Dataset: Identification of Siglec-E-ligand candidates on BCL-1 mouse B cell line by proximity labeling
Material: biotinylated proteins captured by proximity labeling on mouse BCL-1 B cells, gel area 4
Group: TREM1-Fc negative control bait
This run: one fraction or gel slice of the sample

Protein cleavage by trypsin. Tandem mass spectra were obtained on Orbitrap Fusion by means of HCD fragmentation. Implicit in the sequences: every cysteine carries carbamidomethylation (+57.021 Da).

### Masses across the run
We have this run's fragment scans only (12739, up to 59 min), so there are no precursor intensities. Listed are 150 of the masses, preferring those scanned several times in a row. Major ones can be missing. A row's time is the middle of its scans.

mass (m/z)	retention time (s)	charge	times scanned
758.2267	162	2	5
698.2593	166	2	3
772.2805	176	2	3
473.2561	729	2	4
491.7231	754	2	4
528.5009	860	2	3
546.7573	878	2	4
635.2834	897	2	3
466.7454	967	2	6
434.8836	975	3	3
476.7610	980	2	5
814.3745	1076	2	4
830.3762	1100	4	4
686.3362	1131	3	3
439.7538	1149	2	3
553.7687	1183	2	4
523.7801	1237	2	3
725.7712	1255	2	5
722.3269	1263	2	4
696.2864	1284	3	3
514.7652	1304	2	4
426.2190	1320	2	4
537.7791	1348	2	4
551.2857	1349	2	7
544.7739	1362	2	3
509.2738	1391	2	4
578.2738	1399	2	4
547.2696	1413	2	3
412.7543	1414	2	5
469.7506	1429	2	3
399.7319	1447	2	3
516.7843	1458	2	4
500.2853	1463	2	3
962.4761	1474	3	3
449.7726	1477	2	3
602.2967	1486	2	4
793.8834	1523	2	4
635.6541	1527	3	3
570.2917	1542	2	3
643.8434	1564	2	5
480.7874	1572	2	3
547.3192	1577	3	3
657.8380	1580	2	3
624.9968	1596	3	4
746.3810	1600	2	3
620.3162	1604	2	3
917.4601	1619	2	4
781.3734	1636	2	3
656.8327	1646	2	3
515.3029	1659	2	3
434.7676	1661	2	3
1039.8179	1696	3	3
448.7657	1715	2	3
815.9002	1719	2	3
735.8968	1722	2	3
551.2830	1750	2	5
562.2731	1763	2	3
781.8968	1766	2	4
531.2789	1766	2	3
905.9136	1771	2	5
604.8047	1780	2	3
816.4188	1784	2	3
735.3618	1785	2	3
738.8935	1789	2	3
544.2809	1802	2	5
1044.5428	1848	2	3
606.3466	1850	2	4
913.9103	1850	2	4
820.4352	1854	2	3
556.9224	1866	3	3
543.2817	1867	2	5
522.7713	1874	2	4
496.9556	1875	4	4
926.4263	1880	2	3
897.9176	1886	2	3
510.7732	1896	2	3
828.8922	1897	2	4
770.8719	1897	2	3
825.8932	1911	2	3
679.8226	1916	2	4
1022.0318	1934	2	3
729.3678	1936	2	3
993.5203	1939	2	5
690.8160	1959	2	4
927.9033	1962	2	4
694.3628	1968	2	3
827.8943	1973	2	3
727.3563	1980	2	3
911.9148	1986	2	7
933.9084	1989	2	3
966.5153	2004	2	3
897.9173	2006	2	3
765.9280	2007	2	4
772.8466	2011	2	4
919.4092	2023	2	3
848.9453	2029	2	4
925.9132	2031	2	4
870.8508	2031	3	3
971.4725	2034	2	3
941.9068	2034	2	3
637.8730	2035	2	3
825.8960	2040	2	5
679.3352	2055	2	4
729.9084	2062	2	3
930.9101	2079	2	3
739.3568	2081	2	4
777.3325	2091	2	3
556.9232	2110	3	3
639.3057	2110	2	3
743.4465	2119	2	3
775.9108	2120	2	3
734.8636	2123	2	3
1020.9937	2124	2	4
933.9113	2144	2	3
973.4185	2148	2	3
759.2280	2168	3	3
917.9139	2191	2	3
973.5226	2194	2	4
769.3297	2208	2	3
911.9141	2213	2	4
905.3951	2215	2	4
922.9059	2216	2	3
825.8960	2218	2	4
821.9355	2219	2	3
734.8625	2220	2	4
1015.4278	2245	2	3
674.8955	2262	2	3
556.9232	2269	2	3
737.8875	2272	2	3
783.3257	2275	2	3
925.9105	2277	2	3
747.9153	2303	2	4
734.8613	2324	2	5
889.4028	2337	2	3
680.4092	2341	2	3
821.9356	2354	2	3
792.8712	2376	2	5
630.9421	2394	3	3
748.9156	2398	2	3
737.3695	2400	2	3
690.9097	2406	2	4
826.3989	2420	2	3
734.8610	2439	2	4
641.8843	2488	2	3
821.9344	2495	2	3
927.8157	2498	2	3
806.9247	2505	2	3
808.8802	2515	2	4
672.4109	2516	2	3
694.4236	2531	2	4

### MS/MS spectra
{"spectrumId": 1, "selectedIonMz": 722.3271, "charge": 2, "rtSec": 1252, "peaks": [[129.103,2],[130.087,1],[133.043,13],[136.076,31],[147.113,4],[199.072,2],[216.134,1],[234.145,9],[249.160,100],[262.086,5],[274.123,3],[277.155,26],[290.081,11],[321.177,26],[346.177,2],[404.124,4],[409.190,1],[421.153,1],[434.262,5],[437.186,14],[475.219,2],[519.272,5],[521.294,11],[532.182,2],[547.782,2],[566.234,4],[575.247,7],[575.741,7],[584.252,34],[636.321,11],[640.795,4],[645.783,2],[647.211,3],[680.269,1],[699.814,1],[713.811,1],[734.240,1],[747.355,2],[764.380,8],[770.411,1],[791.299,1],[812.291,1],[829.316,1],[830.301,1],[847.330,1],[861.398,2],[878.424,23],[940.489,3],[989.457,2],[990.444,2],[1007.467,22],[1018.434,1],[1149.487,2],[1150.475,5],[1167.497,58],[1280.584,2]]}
Ions assigned:
147.113 → y1 +K
234.145 → y2 +S
321.177 → y3 +S
434.262 → y4 +I
521.294 → y5 +S
636.321 → y6 +D
764.380 → y7 +Q
878.424 → y8 +N
1007.467 → y9 +E
1167.497 → y10 +C
584.252 → y10++
1280.584 → y11 +I
640.795 → y11++
277.155 → b2 +YI
437.186 → b3 +C
566.234 → b4 +E
680.269 → b5 +N
129.103 → y1-H2O
130.087 → y1-NH3
216.134 → y2-H2O
747.355 → y7-NH3
861.398 → y8-NH3
989.457 → y9-H2O
990.444 → y9-NH3
1149.487 → y10-H2O
1150.475 → y10-NH3
575.247 → y10-H2O++
575.741 → y10-NH3++
791.299 → b6-NH3
249.160 → a2
409.190 → a3
713.811 → prec-NH3++
262.086 → int(CE-CO)
274.123 → int(IC)
290.081 → int(CE)
404.124 → int(CEN)
532.182 → int(CENQ)
133.043 → C(cam) immonium
136.076 → Y immonium
Ranked matches:
1. YICENQDSISSK: 0.99

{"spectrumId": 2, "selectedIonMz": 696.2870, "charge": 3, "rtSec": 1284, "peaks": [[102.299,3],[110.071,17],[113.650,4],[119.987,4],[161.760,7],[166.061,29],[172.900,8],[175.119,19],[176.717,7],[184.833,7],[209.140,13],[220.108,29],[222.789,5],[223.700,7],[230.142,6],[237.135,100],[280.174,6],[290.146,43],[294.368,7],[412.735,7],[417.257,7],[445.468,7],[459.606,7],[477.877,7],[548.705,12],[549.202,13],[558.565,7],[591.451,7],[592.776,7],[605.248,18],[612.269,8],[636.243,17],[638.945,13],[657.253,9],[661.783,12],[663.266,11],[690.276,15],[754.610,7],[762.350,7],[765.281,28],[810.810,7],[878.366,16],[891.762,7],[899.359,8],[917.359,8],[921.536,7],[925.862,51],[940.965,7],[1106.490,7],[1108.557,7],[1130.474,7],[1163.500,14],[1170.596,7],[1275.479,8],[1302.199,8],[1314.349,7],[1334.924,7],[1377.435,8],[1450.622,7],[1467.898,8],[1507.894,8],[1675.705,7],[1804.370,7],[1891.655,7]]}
Ions assigned:
175.119 → y1 +R
290.146 → y2 +D
636.243 → y5 +CAD
765.281 → y6 +E
878.366 → y7 +L
1106.490 → y9 +DL
1163.500 → y10 +G
810.810 → y13++ +CCH
925.862 → y15++ +TE
663.266 → y16+++ +H
237.135 → b2 +VH
548.705 → b9++
605.248 → b10++ +L
661.783 → b11++ +L
899.359 → b15++
917.359 → y15-NH3++
209.140 → a2
690.276 → prec-H2O+++
110.071 → H immonium
549.202 → b9++ isotope
Ranked matches:
1. VHTECCHGDLLECADDR: 0.99

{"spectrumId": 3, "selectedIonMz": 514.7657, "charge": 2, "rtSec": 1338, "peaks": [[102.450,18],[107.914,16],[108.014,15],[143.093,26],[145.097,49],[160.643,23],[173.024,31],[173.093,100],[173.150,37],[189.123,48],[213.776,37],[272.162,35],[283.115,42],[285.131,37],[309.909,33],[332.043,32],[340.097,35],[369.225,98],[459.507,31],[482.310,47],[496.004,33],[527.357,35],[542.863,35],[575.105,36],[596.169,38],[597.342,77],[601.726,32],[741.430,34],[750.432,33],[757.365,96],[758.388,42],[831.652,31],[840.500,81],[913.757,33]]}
Ions assigned:
369.225 → y3 +PPR
482.310 → y4 +I
597.342 → y5 +D
173.093 → b2 +TA
272.162 → b3 +V
757.365 → b7
145.097 → a2
Ranked matches:
1. TAVCDIPPR: 0.99

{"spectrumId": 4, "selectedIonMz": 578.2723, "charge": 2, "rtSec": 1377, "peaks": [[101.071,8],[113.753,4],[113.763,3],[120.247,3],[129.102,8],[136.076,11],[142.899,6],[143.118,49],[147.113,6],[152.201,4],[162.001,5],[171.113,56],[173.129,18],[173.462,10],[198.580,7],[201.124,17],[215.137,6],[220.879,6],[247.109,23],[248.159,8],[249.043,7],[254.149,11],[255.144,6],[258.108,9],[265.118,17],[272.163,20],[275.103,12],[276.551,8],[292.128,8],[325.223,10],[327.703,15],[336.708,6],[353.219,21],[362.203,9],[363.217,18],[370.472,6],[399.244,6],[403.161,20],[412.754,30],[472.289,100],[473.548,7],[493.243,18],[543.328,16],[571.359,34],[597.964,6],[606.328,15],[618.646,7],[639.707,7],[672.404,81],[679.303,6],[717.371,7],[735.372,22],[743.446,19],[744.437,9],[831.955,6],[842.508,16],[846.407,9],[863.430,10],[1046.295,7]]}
Ions assigned:
147.113 → y1 +K
248.159 → y2 +T
362.203 → y3 +N
493.243 → y4 +M
606.328 → y5 +L
735.372 → y6 +E
863.430 → y7 +Q
129.102 → y1-H2O
846.407 → y7-NH3
275.103 → b2-H2O
403.161 → b3-H2O
265.118 → a2
101.071 → Q immonium
136.076 → Y immonium
Ranked matches:
1. EYQELMNTK: 0.99

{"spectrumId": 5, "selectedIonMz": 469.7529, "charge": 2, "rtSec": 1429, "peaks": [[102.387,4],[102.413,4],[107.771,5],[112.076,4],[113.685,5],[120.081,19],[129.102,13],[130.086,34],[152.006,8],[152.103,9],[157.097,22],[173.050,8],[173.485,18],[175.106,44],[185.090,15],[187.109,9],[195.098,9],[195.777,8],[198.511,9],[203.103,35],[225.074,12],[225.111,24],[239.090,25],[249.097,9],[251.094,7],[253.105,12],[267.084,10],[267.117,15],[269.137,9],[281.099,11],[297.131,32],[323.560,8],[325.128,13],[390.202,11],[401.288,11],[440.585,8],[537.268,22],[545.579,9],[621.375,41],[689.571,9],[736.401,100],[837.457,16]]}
Ions assigned:
401.288 → y3 +LLR
621.375 → y5 +GY
736.401 → y6 +D
837.457 → y7 +T
203.103 → b2 +TT
185.090 → b2-H2O
175.106 → a2
Ranked matches:
1. TTDGYLLR: 0.95

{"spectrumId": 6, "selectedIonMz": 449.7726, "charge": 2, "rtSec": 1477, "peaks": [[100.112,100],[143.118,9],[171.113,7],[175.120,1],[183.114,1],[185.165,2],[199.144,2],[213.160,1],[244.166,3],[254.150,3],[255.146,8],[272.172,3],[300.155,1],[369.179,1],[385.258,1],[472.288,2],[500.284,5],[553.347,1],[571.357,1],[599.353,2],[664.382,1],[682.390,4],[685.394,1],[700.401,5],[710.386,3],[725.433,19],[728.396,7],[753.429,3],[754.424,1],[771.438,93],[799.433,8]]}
Ions assigned:
175.120 → y1 +R
272.172 → y2 +P
385.258 → y3 +L
472.288 → y4 +S
255.146 → y2-NH3
Ranked matches:
1. LLAESLPR: 0.90

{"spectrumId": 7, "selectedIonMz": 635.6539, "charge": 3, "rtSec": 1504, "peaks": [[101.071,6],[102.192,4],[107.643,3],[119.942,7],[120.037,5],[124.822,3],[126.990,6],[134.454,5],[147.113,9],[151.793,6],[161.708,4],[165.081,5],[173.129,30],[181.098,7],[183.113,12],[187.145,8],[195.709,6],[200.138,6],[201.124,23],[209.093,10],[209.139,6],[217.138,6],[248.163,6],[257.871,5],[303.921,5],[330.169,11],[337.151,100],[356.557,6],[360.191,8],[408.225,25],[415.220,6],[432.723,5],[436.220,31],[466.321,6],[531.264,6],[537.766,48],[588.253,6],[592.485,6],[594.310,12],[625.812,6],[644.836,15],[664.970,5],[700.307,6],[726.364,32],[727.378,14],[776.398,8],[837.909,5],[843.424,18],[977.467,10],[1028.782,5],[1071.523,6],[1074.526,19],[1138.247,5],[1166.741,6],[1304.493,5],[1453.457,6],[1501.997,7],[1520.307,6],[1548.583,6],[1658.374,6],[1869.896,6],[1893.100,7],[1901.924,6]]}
Ions assigned:
147.113 → y1 +K
248.163 → y2 +T
977.467 → y8
1074.526 → y9 +P
537.766 → y9++
594.310 → y10++ +L
644.836 → y11++ +T
726.364 → y12++ +Y
181.098 → y3-H2O++
209.093 → b2-H2O
337.151 → b3-H2O
436.220 → b4-H2O
101.071 → Q immonium
Ranked matches:
1. EPQVYTLPPSREEMTK: 0.90

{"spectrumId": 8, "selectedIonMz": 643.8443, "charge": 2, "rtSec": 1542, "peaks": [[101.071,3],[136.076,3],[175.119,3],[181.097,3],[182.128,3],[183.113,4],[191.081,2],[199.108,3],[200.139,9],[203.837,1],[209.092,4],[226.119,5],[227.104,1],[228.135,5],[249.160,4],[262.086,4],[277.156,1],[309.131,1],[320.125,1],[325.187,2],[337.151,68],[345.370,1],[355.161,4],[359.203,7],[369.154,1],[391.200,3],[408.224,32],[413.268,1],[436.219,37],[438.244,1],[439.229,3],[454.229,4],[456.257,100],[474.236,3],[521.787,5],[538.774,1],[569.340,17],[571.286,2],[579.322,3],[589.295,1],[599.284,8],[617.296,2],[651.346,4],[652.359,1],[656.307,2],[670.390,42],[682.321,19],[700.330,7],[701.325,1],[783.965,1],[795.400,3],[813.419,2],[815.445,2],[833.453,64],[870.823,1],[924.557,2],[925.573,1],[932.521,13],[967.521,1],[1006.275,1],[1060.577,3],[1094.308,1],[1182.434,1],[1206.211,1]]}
Ions assigned:
175.119 → y1 +R
359.203 → y3 +PS
456.257 → y4 +P
569.340 → y5 +L
670.390 → y6 +T
833.453 → y7 +Y
932.521 → y8 +V
1060.577 → y9 +Q
579.322 → y10++ +P
227.104 → b2 +EP
355.161 → b3 +Q
454.229 → b4 +V
617.296 → b5 +Y
438.244 → y4-H2O
439.229 → y4-NH3
815.445 → y7-H2O
408.224 → y7-H2O++
521.787 → y9-H2O++
209.092 → b2-H2O
337.151 → b3-H2O
436.219 → b4-H2O
599.284 → b5-H2O
700.330 → b6-H2O
813.419 → b7-H2O
199.108 → a2
589.295 → a5
200.139 → int(QV-CO)
226.119 → int(PQ)
228.135 → int(QV)
325.187 → int(PQV)
391.200 → int(QVY)
101.071 → Q immonium
136.076 → Y immonium
Ranked matches:
1. EPQVYTLPPSR: 0.99

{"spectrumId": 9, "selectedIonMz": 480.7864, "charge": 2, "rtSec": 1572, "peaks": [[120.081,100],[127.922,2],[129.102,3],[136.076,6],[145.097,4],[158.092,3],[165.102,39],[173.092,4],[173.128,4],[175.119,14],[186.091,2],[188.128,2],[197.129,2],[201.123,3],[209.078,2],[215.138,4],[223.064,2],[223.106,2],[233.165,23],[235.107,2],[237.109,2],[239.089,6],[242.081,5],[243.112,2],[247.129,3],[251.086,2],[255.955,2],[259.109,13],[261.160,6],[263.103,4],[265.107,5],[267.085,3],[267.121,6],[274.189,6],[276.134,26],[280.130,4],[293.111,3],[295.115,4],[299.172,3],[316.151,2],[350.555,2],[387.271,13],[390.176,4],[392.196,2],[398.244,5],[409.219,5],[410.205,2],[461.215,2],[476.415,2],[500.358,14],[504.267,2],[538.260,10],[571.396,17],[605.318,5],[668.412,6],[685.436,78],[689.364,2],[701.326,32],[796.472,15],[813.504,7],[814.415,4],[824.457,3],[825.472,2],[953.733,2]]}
Ions assigned:
175.119 → y1 +R
274.189 → y2 +V
387.271 → y3 +L
500.358 → y4 +L
571.396 → y5 +A
685.436 → y6 +N
813.504 → y7 +Q
276.134 → b2 +FQ
390.176 → b3 +N
461.215 → b4 +A
158.092 → y1-NH3
668.412 → y6-NH3
796.472 → y7-NH3
259.109 → b2-NH3
299.172 → int(NAL)
120.081 → F immonium
Ranked matches:
1. FQNALLVR: 0.40
2. FQNALIVR: 0.40
3. FQNAILVR: 0.15
The I/L forms fit the peaks equally well.

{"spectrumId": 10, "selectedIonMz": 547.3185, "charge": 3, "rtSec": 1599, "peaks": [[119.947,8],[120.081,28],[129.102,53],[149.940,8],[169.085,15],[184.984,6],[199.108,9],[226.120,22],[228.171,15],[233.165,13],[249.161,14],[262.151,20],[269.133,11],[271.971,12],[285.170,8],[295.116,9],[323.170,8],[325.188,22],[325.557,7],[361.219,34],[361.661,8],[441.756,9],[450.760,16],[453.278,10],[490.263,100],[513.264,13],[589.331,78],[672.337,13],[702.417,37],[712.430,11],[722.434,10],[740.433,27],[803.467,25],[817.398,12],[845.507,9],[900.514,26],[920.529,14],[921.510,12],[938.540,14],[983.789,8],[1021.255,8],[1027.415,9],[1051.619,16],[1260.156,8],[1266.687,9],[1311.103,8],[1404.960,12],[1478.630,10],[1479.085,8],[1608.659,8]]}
Ions assigned:
262.151 → y2 +SR
361.219 → y3 +V
490.263 → y4 +E
589.331 → y5 +V
702.417 → y6 +L
803.467 → y7 +T
900.514 → y8 +P
450.760 → y8++
228.171 → b2 +KV
453.278 → b4 +PQ
740.433 → b7 +VST
938.540 → b9 +PT
1051.619 → b10 +L
441.756 → y8-H2O++
920.529 → b9-H2O
921.510 → b9-NH3
199.108 → int(TP)
226.120 → int(PQ)
325.188 → int(VPQ)
513.264 → int(PQVST)
Ranked matches:
1. KVPQVSTPTLVEVSR: 0.99

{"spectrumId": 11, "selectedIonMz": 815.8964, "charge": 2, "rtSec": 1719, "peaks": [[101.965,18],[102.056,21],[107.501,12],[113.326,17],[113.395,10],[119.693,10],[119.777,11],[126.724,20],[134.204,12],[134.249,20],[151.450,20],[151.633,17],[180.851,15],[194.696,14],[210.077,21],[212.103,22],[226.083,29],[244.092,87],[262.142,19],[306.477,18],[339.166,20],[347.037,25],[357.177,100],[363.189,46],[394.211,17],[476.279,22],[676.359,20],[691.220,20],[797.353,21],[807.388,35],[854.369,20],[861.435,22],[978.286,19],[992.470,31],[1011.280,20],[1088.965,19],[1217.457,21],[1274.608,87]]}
Ions assigned:
262.142 → y2 +DK
363.189 → y3 +T
476.279 → y4 +I
676.359 → y6 +AE
861.435 → y8 +NA
992.470 → y9 +M
1274.608 → y12 +PNA
244.092 → b2 +QD
357.177 → b3 +L
226.083 → b2-H2O
339.166 → b3-H2O
807.388 → prec-NH3++
212.103 → int(PN)
102.056 → E immonium
Ranked matches:
1. QDLPNAMNAAEITDK: 0.99

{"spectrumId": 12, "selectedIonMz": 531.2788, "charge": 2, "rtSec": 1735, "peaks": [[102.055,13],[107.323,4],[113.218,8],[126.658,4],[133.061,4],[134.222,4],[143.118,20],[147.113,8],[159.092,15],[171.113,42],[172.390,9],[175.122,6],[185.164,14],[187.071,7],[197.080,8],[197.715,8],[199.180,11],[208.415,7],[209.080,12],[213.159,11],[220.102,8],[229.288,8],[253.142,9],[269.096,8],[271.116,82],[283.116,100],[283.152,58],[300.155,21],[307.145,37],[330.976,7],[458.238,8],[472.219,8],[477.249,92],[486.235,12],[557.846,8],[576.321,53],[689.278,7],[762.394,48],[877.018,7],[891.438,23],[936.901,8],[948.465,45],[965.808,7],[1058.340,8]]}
Ions assigned:
147.113 → y1 +K
307.145 → y2 +C
477.249 → y4 +GL
576.321 → y5 +V
762.394 → y6 +W
891.438 → y7 +E
948.465 → y8 +G
171.113 → b2 +LG
300.155 → b3 +E
486.235 → b4 +W
143.118 → a2
458.238 → a4
187.071 → int(GE)
472.219 → int(GEWV)
102.055 → E immonium
159.092 → W immonium
Ranked matches:
1. LGEWVGLCK: 0.99

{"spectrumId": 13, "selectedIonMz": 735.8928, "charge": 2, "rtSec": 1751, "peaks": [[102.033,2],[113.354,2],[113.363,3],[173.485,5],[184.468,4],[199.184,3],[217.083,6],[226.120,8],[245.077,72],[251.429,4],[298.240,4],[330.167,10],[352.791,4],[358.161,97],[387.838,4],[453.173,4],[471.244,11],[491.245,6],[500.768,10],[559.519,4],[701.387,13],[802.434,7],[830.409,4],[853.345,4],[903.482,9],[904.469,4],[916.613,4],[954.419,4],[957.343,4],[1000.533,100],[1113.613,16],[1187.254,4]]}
Ions assigned:
491.245 → y4
701.387 → y6 +PI
802.434 → y7 +T
903.482 → y8 +T
1000.533 → y9 +P
500.768 → y9++
1113.613 → y10 +L
245.077 → b2 +DE
358.161 → b3 +I
471.244 → b4 +L
217.083 → a2
330.167 → a3
Ranked matches:
1. DEILPTTPISEQK: 0.99

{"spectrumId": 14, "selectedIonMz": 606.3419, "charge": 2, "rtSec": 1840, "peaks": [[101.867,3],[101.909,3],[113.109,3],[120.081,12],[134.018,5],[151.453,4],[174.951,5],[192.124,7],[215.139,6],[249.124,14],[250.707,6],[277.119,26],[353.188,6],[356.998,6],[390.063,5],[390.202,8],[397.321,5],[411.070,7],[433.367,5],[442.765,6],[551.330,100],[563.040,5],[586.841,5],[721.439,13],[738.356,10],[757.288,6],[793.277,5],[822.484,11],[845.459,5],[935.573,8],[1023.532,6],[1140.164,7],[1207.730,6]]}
Ions assigned:
822.484 → y7
935.573 → y8 +L
277.119 → b2 +EF
390.202 → b3 +L
249.124 → a2
120.081 → F immonium
Ranked matches:
1. EFLSEKFALK: 0.60
2. something unlisted: 0.40

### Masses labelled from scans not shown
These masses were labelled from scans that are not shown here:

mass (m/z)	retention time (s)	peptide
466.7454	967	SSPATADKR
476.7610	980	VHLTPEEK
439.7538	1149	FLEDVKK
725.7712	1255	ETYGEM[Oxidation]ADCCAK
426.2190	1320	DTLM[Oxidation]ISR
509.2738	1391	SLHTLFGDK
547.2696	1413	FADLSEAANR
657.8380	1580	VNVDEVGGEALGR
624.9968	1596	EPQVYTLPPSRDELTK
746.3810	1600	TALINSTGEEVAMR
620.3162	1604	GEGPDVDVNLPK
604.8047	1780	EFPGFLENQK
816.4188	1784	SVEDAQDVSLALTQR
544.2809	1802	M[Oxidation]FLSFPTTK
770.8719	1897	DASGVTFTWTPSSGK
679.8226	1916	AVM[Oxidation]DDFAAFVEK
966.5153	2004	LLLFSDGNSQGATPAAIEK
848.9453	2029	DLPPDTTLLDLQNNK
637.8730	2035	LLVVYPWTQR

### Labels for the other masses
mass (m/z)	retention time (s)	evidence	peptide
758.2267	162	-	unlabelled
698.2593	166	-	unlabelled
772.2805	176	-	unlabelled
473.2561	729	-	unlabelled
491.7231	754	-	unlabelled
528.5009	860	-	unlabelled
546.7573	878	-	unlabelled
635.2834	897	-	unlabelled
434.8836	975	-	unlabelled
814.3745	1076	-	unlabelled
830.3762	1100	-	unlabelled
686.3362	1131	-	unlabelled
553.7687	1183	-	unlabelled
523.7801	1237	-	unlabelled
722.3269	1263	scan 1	YICENQDSISSK
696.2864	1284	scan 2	VHTECCHGDLLECADDR
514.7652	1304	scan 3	TAVCDIPPR
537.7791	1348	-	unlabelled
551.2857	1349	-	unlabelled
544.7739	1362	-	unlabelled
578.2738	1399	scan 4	EYQELMNTK
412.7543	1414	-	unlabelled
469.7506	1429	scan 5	TTDGYLLR
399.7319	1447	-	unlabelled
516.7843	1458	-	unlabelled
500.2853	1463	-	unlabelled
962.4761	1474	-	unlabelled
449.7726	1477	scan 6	LLAESLPR
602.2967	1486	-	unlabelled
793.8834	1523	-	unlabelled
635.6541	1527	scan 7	EPQVYTLPPSREEMTK
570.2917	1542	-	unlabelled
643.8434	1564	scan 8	EPQVYTLPPSR
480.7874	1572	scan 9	FQNALLVR (I or L uncertain)
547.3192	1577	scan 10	KVPQVSTPTLVEVSR
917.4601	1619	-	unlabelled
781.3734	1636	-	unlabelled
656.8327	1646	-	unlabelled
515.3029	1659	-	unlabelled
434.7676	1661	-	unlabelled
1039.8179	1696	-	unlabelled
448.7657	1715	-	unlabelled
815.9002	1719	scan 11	QDLPNAMNAAEITDK
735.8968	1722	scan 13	DEILPTTPISEQK
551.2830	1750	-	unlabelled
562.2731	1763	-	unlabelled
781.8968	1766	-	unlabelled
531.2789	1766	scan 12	LGEWVGLCK
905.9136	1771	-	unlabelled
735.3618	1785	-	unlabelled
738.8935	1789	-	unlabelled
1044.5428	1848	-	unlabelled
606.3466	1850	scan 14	EFLSEKFALK (uncertain)
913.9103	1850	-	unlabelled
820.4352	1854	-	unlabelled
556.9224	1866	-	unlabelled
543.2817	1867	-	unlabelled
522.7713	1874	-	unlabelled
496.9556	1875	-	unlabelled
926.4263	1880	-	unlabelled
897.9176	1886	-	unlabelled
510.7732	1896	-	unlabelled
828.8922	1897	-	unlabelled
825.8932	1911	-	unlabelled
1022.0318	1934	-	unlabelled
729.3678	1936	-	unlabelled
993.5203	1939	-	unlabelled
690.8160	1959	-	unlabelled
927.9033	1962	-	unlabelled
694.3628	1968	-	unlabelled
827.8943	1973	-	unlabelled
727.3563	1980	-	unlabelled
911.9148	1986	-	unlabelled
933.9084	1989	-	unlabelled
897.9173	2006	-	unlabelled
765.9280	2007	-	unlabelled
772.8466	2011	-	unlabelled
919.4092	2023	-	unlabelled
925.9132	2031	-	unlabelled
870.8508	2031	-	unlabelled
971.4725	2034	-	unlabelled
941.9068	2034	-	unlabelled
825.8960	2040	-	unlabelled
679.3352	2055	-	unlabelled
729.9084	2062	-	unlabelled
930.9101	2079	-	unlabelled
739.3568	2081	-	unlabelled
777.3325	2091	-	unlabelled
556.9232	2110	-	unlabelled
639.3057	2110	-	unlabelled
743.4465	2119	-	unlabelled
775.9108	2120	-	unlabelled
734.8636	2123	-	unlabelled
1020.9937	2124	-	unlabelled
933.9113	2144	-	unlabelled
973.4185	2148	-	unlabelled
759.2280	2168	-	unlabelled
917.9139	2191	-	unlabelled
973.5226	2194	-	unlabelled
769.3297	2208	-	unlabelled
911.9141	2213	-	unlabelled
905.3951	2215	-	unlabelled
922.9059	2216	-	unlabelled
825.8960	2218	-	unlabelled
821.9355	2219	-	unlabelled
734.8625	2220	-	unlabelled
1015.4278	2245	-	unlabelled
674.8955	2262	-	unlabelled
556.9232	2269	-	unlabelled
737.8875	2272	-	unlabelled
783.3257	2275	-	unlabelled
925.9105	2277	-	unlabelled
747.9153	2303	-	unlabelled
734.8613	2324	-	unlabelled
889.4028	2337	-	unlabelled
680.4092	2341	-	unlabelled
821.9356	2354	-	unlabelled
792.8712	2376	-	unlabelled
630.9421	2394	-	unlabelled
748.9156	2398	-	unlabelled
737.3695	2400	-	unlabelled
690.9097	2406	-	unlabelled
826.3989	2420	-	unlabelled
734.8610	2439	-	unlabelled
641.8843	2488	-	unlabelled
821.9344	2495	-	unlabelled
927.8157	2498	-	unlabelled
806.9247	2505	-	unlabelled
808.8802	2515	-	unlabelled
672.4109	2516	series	likely a PEG-type polymer or detergent, one of a series with steps of C2H4O
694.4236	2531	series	likely a PEG-type polymer or detergent, one of a series with steps of C2H4O